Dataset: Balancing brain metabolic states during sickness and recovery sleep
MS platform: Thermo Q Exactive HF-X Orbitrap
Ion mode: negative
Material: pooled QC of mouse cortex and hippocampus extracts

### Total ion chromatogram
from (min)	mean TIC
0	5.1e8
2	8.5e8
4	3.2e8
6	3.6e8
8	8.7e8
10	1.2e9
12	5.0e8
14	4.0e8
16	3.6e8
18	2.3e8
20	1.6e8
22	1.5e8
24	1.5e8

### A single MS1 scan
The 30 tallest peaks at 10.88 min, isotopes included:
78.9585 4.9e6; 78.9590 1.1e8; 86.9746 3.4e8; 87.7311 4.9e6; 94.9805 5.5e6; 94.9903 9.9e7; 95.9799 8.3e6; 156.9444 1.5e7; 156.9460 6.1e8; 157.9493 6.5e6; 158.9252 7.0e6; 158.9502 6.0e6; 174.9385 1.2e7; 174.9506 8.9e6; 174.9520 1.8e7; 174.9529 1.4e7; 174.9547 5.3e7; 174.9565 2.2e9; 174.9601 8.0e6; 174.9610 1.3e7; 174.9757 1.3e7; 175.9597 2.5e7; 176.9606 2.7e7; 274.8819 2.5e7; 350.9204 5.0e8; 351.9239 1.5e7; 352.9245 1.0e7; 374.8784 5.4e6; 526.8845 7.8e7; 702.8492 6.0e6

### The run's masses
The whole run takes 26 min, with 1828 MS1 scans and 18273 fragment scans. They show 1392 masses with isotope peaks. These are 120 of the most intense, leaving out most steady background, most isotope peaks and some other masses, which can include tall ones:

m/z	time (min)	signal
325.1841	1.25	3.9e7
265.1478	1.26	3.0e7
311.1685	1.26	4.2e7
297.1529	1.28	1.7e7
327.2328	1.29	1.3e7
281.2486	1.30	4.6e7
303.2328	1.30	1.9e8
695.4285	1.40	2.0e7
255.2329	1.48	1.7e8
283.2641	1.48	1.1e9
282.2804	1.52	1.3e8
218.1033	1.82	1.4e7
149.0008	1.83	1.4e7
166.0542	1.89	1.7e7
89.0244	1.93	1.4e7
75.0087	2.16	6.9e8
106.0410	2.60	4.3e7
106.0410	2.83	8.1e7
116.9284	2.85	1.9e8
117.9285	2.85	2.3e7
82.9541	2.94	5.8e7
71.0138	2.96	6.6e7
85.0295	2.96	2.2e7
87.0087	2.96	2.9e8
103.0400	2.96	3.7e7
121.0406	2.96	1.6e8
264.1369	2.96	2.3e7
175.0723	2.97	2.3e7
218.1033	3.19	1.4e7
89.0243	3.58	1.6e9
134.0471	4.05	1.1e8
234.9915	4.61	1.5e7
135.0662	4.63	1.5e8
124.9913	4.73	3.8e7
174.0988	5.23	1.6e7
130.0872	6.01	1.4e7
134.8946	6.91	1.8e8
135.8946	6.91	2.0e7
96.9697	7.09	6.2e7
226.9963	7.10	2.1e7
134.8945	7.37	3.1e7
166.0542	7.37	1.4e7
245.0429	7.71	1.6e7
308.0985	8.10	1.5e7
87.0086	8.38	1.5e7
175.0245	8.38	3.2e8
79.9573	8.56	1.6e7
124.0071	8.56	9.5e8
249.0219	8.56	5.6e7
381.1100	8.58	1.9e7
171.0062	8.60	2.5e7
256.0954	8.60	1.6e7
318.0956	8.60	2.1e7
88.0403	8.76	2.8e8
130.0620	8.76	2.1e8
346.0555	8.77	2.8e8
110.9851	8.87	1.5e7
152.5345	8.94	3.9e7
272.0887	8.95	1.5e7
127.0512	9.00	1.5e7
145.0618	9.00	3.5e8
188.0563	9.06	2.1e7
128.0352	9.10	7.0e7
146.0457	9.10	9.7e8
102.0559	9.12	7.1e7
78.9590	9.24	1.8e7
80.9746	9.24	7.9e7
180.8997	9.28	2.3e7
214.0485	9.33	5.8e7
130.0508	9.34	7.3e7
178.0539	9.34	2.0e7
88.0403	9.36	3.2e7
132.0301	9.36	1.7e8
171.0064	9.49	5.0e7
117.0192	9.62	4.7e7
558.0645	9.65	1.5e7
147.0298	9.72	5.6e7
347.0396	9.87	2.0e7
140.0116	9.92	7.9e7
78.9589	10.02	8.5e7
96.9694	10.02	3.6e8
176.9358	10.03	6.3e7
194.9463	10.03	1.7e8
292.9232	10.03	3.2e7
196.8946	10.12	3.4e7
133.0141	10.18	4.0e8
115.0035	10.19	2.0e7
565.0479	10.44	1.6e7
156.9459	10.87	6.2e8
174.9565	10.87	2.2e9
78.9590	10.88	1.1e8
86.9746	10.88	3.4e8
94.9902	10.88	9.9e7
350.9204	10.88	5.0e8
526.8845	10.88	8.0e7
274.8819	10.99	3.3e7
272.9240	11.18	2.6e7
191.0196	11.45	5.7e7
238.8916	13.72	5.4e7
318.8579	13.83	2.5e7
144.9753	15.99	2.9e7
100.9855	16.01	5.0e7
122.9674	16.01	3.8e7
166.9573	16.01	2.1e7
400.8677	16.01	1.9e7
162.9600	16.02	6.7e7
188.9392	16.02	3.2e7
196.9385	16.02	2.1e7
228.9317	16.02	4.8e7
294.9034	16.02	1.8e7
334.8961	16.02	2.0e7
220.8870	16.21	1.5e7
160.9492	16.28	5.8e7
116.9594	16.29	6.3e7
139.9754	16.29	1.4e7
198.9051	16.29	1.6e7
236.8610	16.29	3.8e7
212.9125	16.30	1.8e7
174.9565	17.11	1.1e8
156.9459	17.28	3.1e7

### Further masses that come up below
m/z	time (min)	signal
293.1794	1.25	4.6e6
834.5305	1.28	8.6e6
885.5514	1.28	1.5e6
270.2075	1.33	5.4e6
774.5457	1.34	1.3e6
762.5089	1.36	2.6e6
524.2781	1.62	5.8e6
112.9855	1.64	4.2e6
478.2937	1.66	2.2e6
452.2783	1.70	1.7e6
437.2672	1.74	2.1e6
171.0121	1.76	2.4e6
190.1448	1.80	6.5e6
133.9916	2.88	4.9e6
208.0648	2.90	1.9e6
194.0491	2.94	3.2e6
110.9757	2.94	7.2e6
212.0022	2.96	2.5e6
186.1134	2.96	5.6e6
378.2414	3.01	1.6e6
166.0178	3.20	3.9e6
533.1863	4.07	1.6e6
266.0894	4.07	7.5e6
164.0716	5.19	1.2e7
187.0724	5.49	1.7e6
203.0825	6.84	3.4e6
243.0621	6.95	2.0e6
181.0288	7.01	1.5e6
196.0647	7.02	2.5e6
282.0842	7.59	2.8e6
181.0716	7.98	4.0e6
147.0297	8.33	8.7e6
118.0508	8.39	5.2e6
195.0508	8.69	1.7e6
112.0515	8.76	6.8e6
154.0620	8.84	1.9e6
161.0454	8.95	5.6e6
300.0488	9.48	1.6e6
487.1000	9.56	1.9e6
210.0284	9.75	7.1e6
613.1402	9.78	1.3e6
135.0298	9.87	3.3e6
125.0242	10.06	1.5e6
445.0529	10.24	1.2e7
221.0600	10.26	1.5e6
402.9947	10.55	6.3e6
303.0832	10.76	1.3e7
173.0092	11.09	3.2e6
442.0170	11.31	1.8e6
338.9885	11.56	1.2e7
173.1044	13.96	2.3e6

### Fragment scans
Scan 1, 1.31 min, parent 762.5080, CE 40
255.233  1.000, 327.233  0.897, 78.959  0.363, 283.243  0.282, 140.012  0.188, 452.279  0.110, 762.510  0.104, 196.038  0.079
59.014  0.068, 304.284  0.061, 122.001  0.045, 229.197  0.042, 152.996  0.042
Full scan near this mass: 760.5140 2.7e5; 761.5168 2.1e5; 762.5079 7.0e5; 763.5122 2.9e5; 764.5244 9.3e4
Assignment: The fragments point to phosphatidylethanolamine: PE 16:0_22:6, C43H74NO8P, [M-H]-.
Peak assignments:
  59.014: C2H3O2-
  78.959: O3P-
  122.001: C2H5NO3P-
  140.012: C2H7NO4P-
  152.996: C3H6O5P-
  196.038: C5H11NO5P-
  255.233: C16H31O2-
  283.243: C21H31-
  327.233: C22H31O2-
  452.279: C21H43NO7P-
  762.510: C43H73NO8P- precursor

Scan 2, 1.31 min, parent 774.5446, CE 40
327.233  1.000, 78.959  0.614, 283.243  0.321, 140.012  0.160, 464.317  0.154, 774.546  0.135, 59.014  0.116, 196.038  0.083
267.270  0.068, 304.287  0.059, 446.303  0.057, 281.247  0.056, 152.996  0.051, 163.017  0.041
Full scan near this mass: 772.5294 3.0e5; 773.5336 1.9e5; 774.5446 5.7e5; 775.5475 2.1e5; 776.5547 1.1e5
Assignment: A weak lead: PE O-40:7, C45H78NO7P, [M-H]-. Estimated probability 0.58.
Peak assignments:
  59.014: C2H3O2-
  78.959: O3P-
  140.012: C2H7NO4P-
  152.996: C3H6O5P-
  163.017: C5H8O4P-
  196.038: C5H11NO5P-
  267.270: C18H35O-
  281.247: C18H33O2-
  283.243: C21H31-
  327.233: C22H31O2-
  446.303: C23H45NO5P-
  464.317: C30H42NO3-
  774.546: C45H77NO7P- precursor

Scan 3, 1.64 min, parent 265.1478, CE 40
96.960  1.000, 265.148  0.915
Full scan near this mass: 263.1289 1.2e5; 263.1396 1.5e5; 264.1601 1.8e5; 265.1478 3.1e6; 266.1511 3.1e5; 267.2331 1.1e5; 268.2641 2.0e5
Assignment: Dodecyl sulfate, CCCCCCCCCCCCOS(=O)(=O)O or a close isomer (C12H26O4S, [M-H]-). Estimated probability 0.91.
Peak assignments:
  96.960: HO4S- loss of C12H24
  265.148: C12H25O4S- precursor

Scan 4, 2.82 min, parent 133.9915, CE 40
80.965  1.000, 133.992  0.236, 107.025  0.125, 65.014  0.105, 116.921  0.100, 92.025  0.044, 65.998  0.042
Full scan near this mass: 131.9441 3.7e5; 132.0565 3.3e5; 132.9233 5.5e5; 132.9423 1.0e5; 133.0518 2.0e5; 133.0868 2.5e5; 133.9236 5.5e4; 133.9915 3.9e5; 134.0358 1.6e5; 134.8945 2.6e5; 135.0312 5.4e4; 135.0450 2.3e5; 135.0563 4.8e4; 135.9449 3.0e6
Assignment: [M-H]- of C3H5NO3S; best candidate, uncertain: 2-cyanoethanesulfonic acid, N#CCCS(=O)(=O)O. The call may need more than this one scan. Estimated probability 0.53.
Peak assignments:
  65.998: C3NO-
  80.965: HO3S- loss of C3H3N
  133.992: C3H4NO3S- precursor
Possible structures for C3H5NO3S [M-H]- (probability):
  2-cyanoethanesulfonic acid, N#CCCS(=O)(=O)O: 53%
  something else: 47%

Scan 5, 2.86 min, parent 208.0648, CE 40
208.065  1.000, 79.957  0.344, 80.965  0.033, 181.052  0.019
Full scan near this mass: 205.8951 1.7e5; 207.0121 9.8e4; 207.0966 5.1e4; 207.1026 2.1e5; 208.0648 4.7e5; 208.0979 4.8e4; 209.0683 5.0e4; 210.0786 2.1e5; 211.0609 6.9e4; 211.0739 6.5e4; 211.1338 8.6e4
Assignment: [M-H]- of C7H15NO4S; best candidate, uncertain: 3[N-Morpholino]propane sulfonic acid, O=S(=O)(O)CCCN1CCOCC1. Estimated probability 0.61.
Peak assignments:
  80.965: HO3S- loss of C7H13NO
  208.065: C7H14NO4S- precursor
Possible structures for C7H15NO4S [M-H]- (probability):
  3[N-Morpholino]propane sulfonic acid, O=S(=O)(O)CCCN1CCOCC1: 61%
  something else: 39%

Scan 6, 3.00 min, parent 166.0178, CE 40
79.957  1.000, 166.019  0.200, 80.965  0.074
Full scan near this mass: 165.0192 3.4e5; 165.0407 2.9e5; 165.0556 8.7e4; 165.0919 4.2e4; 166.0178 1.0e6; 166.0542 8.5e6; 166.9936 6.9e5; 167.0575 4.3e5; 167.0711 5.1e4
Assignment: [M-H]- of C4H9NO4S, probably N-Acetyltaurine, CC(=O)NCCS(=O)(=O)O. Estimated probability 0.79. The spectrum may be mixed.
Peak assignments:
  80.965: HO3S- loss of C4H7NO
  166.019: C4H8NO4S- precursor
Possible structures for C4H9NO4S [M-H]- (probability):
  N-Acetyltaurine, CC(=O)NCCS(=O)(=O)O: 79%
  2-(2-oxoethylamino)ethanesulfonic acid, O=CCNCCS(=O)(=O)O: 3%
  something else: 18%

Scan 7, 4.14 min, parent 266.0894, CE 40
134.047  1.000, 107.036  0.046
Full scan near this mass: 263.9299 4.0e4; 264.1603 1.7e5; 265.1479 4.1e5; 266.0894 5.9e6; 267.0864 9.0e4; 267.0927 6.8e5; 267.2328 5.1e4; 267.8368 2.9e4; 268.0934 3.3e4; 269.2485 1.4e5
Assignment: [M-H]- of C10H13N5O4; best candidate, uncertain: Adenosine, Nc1ncnc2c1ncn2C1OC(CO)C(O)C1O. Estimated probability 0.52.
Peak assignments:
  107.036: C4H3N4- loss of C6H9NO4
  134.047: C5H4N5- loss of C5H8O4
Possible structures for C10H13N5O4 [M-H]- (probability):
  Adenosine, Nc1ncnc2c1ncn2C1OC(CO)C(O)C1O: 52%
  4-(6-aminopurin-9-yl)-2-(hydroxymethyl)oxolane-3,4-diol, Nc1ncnc2c1ncn2C1(O)COC(CO)C1O: 4%
  something else: 44%

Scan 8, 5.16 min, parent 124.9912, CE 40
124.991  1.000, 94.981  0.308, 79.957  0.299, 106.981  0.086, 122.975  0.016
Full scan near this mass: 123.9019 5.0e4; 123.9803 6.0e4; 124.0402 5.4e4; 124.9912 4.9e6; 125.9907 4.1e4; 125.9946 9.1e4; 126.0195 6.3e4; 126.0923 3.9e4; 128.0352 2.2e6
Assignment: [M-H]- of C2H6O4S, probably Isethionic acid, O=S(=O)(O)CCO. Estimated probability 0.88. Class: Organic sulfonic acids and derivatives.
Peak assignments:
  94.981: CH3O3S- loss of CH2O
  106.981: C2H3O3S- loss of H2O
  124.991: C2H5O4S- precursor
Possible structures for C2H6O4S [M-H]- (probability):
  Isethionic acid, O=S(=O)(O)CCO: 88%
  something else: 12%

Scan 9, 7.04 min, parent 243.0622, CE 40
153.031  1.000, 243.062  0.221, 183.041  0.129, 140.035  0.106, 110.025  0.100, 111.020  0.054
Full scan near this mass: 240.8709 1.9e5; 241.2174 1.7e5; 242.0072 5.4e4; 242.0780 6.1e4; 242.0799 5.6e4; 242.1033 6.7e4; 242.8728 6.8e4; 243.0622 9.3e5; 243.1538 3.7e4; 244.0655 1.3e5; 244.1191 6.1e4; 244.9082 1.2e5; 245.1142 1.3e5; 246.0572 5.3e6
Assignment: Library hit: Pseudouridine; C9H12N2O6; [M-H]-; C1(O)C(CO)OC(c2cnc(O)nc2O)C1O.
Peak assignments:
  110.025: C5H4NO2- loss of C4H7NO4
  111.020: C4H3N2O2- loss of C5H8O4
  140.035: C6H6NO3- loss of C3H5NO3
  153.031: C6H5N2O3- loss of C3H6O3
  183.041: C7H7N2O4- loss of C2H4O2
  243.062: C9H11N2O6- precursor

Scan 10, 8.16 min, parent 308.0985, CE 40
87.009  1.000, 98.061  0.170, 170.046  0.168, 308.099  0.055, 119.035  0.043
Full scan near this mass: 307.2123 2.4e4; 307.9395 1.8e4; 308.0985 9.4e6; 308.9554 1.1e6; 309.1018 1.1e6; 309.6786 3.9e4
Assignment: Putatively N-acetylneuraminate (C11H19NO9, [M-H]-): CC(=O)NC1C(O)CC(O)(C(=O)O)OC1C(O)C(O)CO Ambiguous: Aceneuramic acid (CC(=O)NC(C(O)CC(=O)C(=O)O)C(O)C(O)C(O)CO) fits too.
Peak assignments:
  87.009: C3H3O3-
  98.061: C5H8NO-
  119.035: C4H7O4- loss of C7H11NO5
  170.046: C7H8NO4- loss of C4H10O5
  308.099: C11H18NO9- precursor

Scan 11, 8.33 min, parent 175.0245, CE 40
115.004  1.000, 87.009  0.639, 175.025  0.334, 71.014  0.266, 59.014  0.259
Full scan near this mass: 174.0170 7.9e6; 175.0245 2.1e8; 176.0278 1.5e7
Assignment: [M-H]-, C6H8O6, O=C1OC(C(O)CO)C(O)=C1O, Ascorbic acid [level 2] Ambiguous: OCC(O)c1oc(O)c(O)c1O fits too.
Peak assignments:
  59.014: C2H3O2- loss of C4H4O4
  71.014: C3H3O2- loss of C3H4O4
  87.009: C3H3O3- loss of C3H4O3
  115.004: C4H3O4- loss of C2H4O2
  175.025: C6H7O6- precursor

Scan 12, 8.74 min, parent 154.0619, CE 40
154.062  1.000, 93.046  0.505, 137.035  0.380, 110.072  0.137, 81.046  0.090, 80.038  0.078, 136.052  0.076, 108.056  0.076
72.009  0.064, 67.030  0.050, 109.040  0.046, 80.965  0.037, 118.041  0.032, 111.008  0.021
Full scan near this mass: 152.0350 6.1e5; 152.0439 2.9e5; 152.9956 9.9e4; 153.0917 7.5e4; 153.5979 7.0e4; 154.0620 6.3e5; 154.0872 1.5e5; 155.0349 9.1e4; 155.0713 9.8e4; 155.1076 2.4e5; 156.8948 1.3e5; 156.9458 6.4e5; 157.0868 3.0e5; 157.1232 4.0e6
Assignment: C6H9N3O2, seen as [M-H]-. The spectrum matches histidine, NC(Cc1cnc[nH]1)C(=O)O (MSI level 2).
Peak assignments:
  67.030: C3H3N2- loss of C3H5NO2
  72.009: C2H2NO2- loss of C4H6N2
  80.038: C4H4N2-•
  81.046: C4H5N2- loss of C2H3NO2
  93.046: C5H5N2- loss of CH3NO2
  108.056: C5H6N3- loss of CH2O2
  109.040: C5H5N2O- loss of CH3NO
  110.072: C5H8N3- loss of CO2
  118.041: C6H4N3- loss of 2 H2O
  136.052: C6H6N3O- loss of H2O
  137.035: C6H5N2O2- loss of NH3
  154.062: C6H8N3O2- precursor

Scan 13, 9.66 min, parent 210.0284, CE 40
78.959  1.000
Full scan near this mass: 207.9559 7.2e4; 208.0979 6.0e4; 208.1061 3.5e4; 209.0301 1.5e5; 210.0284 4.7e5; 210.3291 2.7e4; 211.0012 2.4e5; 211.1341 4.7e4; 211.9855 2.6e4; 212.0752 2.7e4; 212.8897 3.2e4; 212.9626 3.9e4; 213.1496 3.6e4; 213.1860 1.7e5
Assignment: [M-H]- of C4H10N3O5P, probably Phosphocreatine, CN(CC(=O)O)C(=N)NP(=O)(O)O. Estimated probability 0.75. Class: Carboxylic acids and derivatives.
Peak assignments:
  78.959: O3P- metaphosphate
Possible structures for C4H10N3O5P [M-H]- (probability):
  Phosphocreatine, CN(CC(=O)O)C(=N)NP(=O)(O)O: 75%
  something else: 25%

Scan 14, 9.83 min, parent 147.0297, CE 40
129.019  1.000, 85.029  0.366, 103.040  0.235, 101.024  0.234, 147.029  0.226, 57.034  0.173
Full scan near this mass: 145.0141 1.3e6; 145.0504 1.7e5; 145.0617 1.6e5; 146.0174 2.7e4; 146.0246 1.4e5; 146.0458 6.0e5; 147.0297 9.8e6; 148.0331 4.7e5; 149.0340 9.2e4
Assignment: Level 2: 2-Hydroxyglutaric acid | C5H8O5 | [M-H]- | O=C(O)CCC(O)C(=O)O Alternative with the same formula: 3-Hydroxyglutaric acid (O=C(O)CC(O)CC(=O)O).
Peak assignments:
  57.034: C3H5O- loss of C2H2O4
  85.029: C4H5O2- loss of CH2O3
  101.024: C4H5O3- loss of CH2O2
  103.040: C4H7O3- loss of CO2
  129.019: C5H5O4- loss of H2O
  147.029: C5H7O5- precursor

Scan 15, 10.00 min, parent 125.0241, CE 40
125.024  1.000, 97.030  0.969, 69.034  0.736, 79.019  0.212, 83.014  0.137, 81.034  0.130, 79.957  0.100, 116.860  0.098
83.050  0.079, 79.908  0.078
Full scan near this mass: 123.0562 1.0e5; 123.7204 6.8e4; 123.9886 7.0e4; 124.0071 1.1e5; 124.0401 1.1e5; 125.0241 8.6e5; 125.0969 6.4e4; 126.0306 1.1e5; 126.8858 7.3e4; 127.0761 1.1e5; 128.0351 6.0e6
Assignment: Level 2: 1,2,4-benzenetriol | C6H6O3 | [M-H]- | Oc1ccc(O)c(O)c1 Could also be Pyrogallol (Oc1cccc(O)c1O).
Peak assignments:
  69.034: C4H5O- loss of C2O2
  79.019: C5H3O- loss of CH2O2
  81.034: C5H5O- loss of CO2
  83.014: C4H3O2- loss of C2H2O
  97.030: C5H5O2- loss of CO
  125.024: C6H5O3- precursor

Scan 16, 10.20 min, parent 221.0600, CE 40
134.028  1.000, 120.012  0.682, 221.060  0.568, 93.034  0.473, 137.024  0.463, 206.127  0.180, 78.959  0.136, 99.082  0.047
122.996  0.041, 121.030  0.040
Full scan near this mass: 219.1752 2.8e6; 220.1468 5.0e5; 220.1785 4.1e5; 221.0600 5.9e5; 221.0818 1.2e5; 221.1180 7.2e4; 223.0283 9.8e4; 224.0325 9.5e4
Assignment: Tentatively Cystathionine, NC(CCSCC(N)C(=O)O)C(=O)O or a related isomer (C7H14N2O4S, [M-H]-). Estimated probability 0.63. Class: Carboxylic acids and derivatives.
Peak assignments:
  93.034: C6H5O-
  99.082: C6H11O- loss of CH2N2O3S
  120.012: C3H6NO2S- loss of C4H7NO2
  121.030: C7H5O2-
  134.028: C4H8NO2S- loss of C3H5NO2
  137.024: C7H5O3-
  221.060: C7H13N2O4S- precursor
Possible structures for C7H14N2O4S [M-H]- (probability):
  Cystathionine, NC(CCSCC(N)C(=O)O)C(=O)O: 47%
  something else: 53%

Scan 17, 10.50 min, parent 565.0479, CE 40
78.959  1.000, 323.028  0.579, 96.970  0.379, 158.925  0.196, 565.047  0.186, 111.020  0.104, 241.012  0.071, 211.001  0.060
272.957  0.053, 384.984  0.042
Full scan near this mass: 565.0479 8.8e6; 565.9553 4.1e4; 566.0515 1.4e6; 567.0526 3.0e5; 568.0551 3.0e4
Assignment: Uridine diphosphate glucose, C15H24N2O17P2, [M-H]-, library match (level 2). SMILES O=c1ccn(C2OC(COP(=O)(O)OP(=O)(O)OC3OC(CO)C(O)C(O)C3O)C(O)C2O)c(=O)[nH]1 A positional isomer or stereoisomer could give the same spectrum.
Peak assignments:
  78.959: O3P-
  96.970: H2O4P-
  111.020: C4H3N2O2-
  211.001: C5H8O7P-
  241.012: C6H10O8P-
  323.028: C9H12N2O9P-
  384.984: C9H11N2O11P2- loss of C6H12O6
  565.047: C15H23N2O17P2- precursor

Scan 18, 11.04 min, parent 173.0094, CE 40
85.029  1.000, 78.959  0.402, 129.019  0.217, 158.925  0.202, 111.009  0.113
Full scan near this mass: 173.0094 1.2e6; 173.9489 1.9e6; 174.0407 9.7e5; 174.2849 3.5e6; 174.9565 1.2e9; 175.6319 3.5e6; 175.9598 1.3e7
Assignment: [M-H]- of C6H6O6; best candidate, uncertain: Aconitic acid, O=C(O)C=C(CC(=O)O)C(=O)O. Estimated probability 0.57.
Peak assignments:
  85.029: C4H5O2- loss of C2O4
  111.009: C5H3O3- loss of CH2O3
  129.019: C5H5O4- loss of CO2
Possible structures for C6H6O6 [M-H]- (probability):
  Aconitic acid, O=C(O)C=C(CC(=O)O)C(=O)O: 57%
  3,4-dihydroxyhexa-2,4-dienedioic acid, O=C(O)C=C(O)C(O)=CC(=O)O: 5%
  something else: 38%

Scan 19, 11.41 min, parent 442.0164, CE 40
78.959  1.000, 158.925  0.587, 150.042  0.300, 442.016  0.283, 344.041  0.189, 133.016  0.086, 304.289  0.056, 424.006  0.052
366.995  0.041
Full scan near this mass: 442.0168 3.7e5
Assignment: C10H15N5O11P2, seen as [M-H]-. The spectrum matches Guanosine diphosphate, n1(C2OC(COP(=O)(O)OP(=O)(O)O)C(O)C2O)cnc2c(=O)nc(N)[nH]c21 (MSI level 2). Regioisomers cannot be ruled out by MS2.
Peak assignments:
  78.959: O3P- metaphosphate
  150.042: C5H4N5O-
  344.041: C10H11N5O7P- loss of H3PO4
  424.006: C10H12N5O10P2- loss of H2O
  442.016: C10H14N5O11P2- precursor

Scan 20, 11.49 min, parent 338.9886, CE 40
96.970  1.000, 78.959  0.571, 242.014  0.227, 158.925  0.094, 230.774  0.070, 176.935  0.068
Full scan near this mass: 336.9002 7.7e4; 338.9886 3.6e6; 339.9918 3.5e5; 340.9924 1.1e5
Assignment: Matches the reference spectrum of Fosfructose. Formula C6H14O12P2, ion [M-H]-, structure O=P(O)(O)OCC1OC(O)(COP(=O)(O)O)C(O)C1O. Regioisomers cannot be ruled out by MS2.
Peak assignments:
  78.959: O3P-
  96.970: H2O4P-

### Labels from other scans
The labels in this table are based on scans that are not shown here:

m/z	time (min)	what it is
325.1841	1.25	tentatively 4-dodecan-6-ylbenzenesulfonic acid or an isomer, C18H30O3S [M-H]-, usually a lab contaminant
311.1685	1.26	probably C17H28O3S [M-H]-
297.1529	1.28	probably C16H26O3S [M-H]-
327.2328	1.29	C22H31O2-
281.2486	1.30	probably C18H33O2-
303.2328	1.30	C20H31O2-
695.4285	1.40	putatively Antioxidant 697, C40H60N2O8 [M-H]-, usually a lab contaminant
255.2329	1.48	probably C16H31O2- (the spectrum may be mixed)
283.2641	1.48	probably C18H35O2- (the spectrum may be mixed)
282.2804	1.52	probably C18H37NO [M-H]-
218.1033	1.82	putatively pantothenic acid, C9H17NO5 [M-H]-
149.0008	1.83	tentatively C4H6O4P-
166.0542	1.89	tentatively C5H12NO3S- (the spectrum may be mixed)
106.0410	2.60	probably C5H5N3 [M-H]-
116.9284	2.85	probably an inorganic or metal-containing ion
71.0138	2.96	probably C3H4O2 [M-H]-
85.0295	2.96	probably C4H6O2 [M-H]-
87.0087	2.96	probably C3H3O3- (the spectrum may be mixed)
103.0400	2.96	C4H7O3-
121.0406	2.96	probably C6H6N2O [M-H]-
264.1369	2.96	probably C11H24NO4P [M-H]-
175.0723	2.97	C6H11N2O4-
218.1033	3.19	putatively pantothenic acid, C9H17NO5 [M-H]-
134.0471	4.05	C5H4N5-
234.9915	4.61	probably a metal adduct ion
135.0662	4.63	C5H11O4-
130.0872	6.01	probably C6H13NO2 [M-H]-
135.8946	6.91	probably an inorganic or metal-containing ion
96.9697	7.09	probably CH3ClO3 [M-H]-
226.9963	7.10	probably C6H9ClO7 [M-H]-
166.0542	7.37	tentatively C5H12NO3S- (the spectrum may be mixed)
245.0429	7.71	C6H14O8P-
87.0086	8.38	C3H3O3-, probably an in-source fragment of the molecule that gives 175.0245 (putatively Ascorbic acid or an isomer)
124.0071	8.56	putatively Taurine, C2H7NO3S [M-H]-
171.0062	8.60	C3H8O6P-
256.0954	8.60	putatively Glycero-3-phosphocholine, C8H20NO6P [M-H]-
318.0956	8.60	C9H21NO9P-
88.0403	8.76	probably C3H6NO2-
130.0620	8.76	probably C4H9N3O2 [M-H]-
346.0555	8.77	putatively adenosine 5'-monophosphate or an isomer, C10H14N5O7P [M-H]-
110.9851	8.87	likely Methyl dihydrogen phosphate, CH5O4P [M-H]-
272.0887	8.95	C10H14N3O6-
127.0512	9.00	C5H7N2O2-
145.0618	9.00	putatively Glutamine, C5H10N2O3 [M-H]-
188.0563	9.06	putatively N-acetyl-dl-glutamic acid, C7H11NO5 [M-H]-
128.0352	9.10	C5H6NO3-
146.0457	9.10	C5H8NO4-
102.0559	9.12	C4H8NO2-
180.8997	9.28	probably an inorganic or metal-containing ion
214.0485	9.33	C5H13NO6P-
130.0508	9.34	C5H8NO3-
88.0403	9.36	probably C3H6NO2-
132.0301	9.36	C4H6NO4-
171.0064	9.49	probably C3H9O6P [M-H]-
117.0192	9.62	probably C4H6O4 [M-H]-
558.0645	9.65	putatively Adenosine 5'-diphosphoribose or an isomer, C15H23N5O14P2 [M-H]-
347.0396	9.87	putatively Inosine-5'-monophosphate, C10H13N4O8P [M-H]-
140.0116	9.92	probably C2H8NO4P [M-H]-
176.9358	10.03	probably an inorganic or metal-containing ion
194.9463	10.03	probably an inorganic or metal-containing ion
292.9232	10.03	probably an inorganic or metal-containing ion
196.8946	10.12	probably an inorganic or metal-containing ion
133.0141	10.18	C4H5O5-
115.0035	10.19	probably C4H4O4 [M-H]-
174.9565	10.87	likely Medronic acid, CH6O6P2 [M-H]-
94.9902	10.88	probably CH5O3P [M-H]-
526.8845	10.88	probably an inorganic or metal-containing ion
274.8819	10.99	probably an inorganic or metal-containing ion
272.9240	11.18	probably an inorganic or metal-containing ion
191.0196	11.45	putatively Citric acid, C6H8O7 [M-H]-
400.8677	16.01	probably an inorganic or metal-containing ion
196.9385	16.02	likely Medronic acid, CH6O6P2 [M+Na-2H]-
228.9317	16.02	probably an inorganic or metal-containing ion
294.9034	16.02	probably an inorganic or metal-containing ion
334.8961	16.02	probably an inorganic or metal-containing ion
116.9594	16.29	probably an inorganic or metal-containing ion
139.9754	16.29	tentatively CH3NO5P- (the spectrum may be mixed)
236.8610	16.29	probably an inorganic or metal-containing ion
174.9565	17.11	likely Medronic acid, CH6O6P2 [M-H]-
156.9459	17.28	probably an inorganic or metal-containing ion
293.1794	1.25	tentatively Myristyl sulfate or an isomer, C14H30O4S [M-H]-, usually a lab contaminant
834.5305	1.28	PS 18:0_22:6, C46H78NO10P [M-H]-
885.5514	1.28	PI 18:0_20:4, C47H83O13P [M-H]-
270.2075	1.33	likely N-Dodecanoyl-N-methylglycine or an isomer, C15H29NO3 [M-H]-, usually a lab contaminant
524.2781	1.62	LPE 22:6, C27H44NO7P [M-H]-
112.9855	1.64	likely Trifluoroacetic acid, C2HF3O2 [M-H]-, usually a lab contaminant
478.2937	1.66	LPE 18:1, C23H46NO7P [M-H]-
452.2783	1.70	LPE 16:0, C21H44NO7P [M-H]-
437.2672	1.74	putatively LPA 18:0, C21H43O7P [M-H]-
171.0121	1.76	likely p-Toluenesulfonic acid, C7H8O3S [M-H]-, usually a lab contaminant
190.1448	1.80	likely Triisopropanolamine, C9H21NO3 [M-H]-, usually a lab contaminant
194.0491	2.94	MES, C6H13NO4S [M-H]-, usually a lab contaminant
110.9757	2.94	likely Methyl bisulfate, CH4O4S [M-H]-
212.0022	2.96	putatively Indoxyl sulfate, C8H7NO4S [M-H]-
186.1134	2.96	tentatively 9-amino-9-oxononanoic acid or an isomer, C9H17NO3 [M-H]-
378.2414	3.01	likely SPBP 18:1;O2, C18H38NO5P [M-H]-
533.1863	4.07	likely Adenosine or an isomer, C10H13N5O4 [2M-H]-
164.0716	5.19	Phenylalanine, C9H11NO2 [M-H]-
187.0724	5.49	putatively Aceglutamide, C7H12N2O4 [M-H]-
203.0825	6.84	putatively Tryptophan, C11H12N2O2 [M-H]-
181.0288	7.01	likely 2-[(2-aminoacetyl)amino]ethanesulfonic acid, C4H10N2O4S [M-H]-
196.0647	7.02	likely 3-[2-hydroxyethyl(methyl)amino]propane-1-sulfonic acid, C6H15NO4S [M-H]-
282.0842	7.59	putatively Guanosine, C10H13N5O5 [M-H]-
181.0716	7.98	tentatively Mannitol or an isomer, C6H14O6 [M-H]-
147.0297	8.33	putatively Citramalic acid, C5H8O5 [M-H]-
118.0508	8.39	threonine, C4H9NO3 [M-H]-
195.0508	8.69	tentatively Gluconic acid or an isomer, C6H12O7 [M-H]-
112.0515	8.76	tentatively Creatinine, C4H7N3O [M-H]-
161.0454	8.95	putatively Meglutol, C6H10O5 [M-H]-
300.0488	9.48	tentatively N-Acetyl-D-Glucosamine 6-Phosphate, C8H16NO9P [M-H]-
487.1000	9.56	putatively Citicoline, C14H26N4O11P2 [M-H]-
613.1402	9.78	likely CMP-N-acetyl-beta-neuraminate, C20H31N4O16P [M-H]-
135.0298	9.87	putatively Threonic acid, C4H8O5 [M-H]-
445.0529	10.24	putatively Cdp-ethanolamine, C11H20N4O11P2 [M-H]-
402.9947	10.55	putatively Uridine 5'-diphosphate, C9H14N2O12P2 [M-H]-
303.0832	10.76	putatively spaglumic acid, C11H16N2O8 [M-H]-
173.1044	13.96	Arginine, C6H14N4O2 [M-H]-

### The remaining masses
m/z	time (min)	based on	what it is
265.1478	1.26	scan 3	Dodecyl sulfate or an isomer, C12H26O4S [M-H]-, usually a lab contaminant
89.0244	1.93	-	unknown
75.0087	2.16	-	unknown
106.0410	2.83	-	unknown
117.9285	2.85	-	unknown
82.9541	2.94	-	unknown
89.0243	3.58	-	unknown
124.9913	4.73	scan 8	likely Isethionic acid, C2H6O4S [M-H]-
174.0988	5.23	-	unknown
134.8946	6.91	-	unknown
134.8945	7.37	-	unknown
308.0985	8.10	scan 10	putatively N-acetylneuraminate or an isomer, C11H19NO9 [M-H]-
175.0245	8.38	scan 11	putatively Ascorbic acid or an isomer, C6H8O6 [M-H]-
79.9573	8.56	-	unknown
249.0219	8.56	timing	probably [2M-H]- of the molecule that gives 124.0071 (putatively Taurine)
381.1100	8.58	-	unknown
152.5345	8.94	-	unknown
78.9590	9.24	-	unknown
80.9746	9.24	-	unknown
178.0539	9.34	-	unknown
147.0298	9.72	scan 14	putatively 2-Hydroxyglutaric acid or an isomer, C5H8O5 [M-H]-
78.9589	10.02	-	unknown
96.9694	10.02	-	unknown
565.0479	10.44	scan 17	putatively Uridine diphosphate glucose or an isomer, C15H24N2O17P2 [M-H]-
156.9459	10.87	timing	probably [M-H-H2O]- of the molecule that gives 174.9565 (likely Medronic acid)
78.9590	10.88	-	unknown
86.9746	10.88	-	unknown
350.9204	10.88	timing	probably [2M-H]- of the molecule that gives 174.9565 (likely Medronic acid)
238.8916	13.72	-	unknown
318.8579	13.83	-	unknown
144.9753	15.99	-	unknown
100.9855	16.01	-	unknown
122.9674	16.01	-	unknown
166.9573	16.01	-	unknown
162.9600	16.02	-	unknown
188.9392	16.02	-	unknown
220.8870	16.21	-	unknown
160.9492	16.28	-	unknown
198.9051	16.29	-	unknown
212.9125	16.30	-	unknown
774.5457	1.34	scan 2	tentatively PE O-40:7, C45H78NO7P [M-H]-
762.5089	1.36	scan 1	PE 16:0_22:6, C43H74NO8P [M-H]-
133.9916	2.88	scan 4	tentatively 2-cyanoethanesulfonic acid, C3H5NO3S [M-H]-
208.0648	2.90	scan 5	tentatively 3[N-Morpholino]propane sulfonic acid, C7H15NO4S [M-H]-, usually a lab contaminant
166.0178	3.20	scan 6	likely N-Acetyltaurine, C4H9NO4S [M-H]- (the spectrum may be mixed)
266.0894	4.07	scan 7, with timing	probably [M-H]- of the molecule that gives 533.1863 (likely Adenosine or an isomer)
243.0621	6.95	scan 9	putatively Pseudouridine, C9H12N2O6 [M-H]-
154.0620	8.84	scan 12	putatively histidine, C6H9N3O2 [M-H]-
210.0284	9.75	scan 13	likely Phosphocreatine, C4H10N3O5P [M-H]-
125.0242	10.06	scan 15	putatively 1,2,4-benzenetriol or an isomer, C6H6O3 [M-H]-
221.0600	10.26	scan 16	tentatively Cystathionine or an isomer, C7H14N2O4S [M-H]-
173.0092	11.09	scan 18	tentatively Aconitic acid, C6H6O6 [M-H]-
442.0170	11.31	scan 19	putatively Guanosine diphosphate, C10H15N5O11P2 [M-H]-
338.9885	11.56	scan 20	putatively Fosfructose or an isomer, C6H14O12P2 [M-H]-

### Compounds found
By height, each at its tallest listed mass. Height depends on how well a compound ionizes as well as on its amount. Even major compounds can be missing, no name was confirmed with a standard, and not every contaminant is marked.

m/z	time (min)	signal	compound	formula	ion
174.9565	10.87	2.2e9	likely Medronic acid	CH6O6P2	[M-H]-
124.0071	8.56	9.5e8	putatively Taurine	C2H7NO3S	[M-H]-
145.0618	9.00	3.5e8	putatively Glutamine	C5H10N2O3	[M-H]-
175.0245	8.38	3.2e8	putatively Ascorbic acid or an isomer	C6H8O6	[M-H]-
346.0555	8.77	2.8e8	putatively adenosine 5'-monophosphate or an isomer	C10H14N5O7P	[M-H]-
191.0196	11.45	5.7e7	putatively Citric acid	C6H8O7	[M-H]-
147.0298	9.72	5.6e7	putatively 2-Hydroxyglutaric acid or an isomer	C5H8O5	[M-H]-
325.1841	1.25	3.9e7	tentatively 4-dodecan-6-ylbenzenesulfonic acid or an isomer, usually a lab contaminant	C18H30O3S	[M-H]-
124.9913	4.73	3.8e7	likely Isethionic acid	C2H6O4S	[M-H]-
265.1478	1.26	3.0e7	Dodecyl sulfate or an isomer, usually a lab contaminant	C12H26O4S	[M-H]-
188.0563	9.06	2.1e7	putatively N-acetyl-dl-glutamic acid	C7H11NO5	[M-H]-
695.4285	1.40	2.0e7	putatively Antioxidant 697, usually a lab contaminant	C40H60N2O8	[M-H]-
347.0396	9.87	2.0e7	putatively Inosine-5'-monophosphate	C10H13N4O8P	[M-H]-
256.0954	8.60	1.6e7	putatively Glycero-3-phosphocholine	C8H20NO6P	[M-H]-
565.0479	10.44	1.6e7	putatively Uridine diphosphate glucose or an isomer	C15H24N2O17P2	[M-H]-
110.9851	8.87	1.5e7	likely Methyl dihydrogen phosphate	CH5O4P	[M-H]-
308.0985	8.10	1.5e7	putatively N-acetylneuraminate or an isomer	C11H19NO9	[M-H]-
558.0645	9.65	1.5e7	putatively Adenosine 5'-diphosphoribose or an isomer	C15H23N5O14P2	[M-H]-
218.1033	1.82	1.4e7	putatively pantothenic acid	C9H17NO5	[M-H]-
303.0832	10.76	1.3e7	putatively spaglumic acid	C11H16N2O8	[M-H]-
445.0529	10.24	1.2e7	putatively Cdp-ethanolamine	C11H20N4O11P2	[M-H]-
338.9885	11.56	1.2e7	putatively Fosfructose or an isomer	C6H14O12P2	[M-H]-
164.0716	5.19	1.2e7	Phenylalanine	C9H11NO2	[M-H]-
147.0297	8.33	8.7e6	putatively Citramalic acid	C5H8O5	[M-H]-
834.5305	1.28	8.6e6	PS 18:0_22:6	C46H78NO10P	[M-H]-
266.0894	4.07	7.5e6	likely Adenosine or an isomer	C10H13N5O4	probably [M-H]-
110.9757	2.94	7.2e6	likely Methyl bisulfate	CH4O4S	[M-H]-
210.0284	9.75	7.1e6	likely Phosphocreatine	C4H10N3O5P	[M-H]-
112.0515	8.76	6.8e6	tentatively Creatinine	C4H7N3O	[M-H]-
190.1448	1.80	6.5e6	likely Triisopropanolamine, usually a lab contaminant	C9H21NO3	[M-H]-
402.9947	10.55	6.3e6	putatively Uridine 5'-diphosphate	C9H14N2O12P2	[M-H]-
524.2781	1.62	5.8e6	LPE 22:6	C27H44NO7P	[M-H]-
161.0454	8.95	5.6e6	putatively Meglutol	C6H10O5	[M-H]-
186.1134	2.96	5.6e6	tentatively 9-amino-9-oxononanoic acid or an isomer	C9H17NO3	[M-H]-
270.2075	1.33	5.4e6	likely N-Dodecanoyl-N-methylglycine or an isomer, usually a lab contaminant	C15H29NO3	[M-H]-
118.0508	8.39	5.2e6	threonine	C4H9NO3	[M-H]-
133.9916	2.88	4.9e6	tentatively 2-cyanoethanesulfonic acid	C3H5NO3S	[M-H]-
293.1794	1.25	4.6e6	tentatively Myristyl sulfate or an isomer, usually a lab contaminant	C14H30O4S	[M-H]-
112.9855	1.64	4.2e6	likely Trifluoroacetic acid, usually a lab contaminant	C2HF3O2	[M-H]-
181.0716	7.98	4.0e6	tentatively Mannitol or an isomer	C6H14O6	[M-H]-
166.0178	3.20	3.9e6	likely N-Acetyltaurine (the spectrum may be mixed)	C4H9NO4S	[M-H]-
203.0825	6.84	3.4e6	putatively Tryptophan	C11H12N2O2	[M-H]-
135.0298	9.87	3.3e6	putatively Threonic acid	C4H8O5	[M-H]-
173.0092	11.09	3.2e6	tentatively Aconitic acid	C6H6O6	[M-H]-
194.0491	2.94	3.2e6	MES, usually a lab contaminant	C6H13NO4S	[M-H]-
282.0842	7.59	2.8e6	putatively Guanosine	C10H13N5O5	[M-H]-
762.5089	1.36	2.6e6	PE 16:0_22:6	C43H74NO8P	[M-H]-
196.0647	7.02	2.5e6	likely 3-[2-hydroxyethyl(methyl)amino]propane-1-sulfonic acid	C6H15NO4S	[M-H]-
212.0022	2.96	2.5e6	putatively Indoxyl sulfate	C8H7NO4S	[M-H]-
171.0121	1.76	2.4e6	likely p-Toluenesulfonic acid, usually a lab contaminant	C7H8O3S	[M-H]-
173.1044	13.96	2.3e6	Arginine	C6H14N4O2	[M-H]-
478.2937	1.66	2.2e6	LPE 18:1	C23H46NO7P	[M-H]-
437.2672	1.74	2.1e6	putatively LPA 18:0	C21H43O7P	[M-H]-
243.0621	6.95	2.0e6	putatively Pseudouridine	C9H12N2O6	[M-H]-
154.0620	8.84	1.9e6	putatively histidine	C6H9N3O2	[M-H]-
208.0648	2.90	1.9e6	tentatively 3[N-Morpholino]propane sulfonic acid, usually a lab contaminant	C7H15NO4S	[M-H]-
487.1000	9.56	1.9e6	putatively Citicoline	C14H26N4O11P2	[M-H]-
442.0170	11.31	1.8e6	putatively Guanosine diphosphate	C10H15N5O11P2	[M-H]-
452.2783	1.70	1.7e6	LPE 16:0	C21H44NO7P	[M-H]-
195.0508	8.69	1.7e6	tentatively Gluconic acid or an isomer	C6H12O7	[M-H]-
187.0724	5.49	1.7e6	putatively Aceglutamide	C7H12N2O4	[M-H]-
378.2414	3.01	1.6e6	likely SPBP 18:1;O2	C18H38NO5P	[M-H]-
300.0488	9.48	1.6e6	tentatively N-Acetyl-D-Glucosamine 6-Phosphate	C8H16NO9P	[M-H]-
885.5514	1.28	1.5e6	PI 18:0_20:4	C47H83O13P	[M-H]-
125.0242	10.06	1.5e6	putatively 1,2,4-benzenetriol or an isomer	C6H6O3	[M-H]-
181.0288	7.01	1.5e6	likely 2-[(2-aminoacetyl)amino]ethanesulfonic acid	C4H10N2O4S	[M-H]-
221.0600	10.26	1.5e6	tentatively Cystathionine or an isomer	C7H14N2O4S	[M-H]-
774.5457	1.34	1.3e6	tentatively PE O-40:7	C45H78NO7P	[M-H]-
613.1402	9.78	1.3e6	likely CMP-N-acetyl-beta-neuraminate	C20H31N4O16P	[M-H]-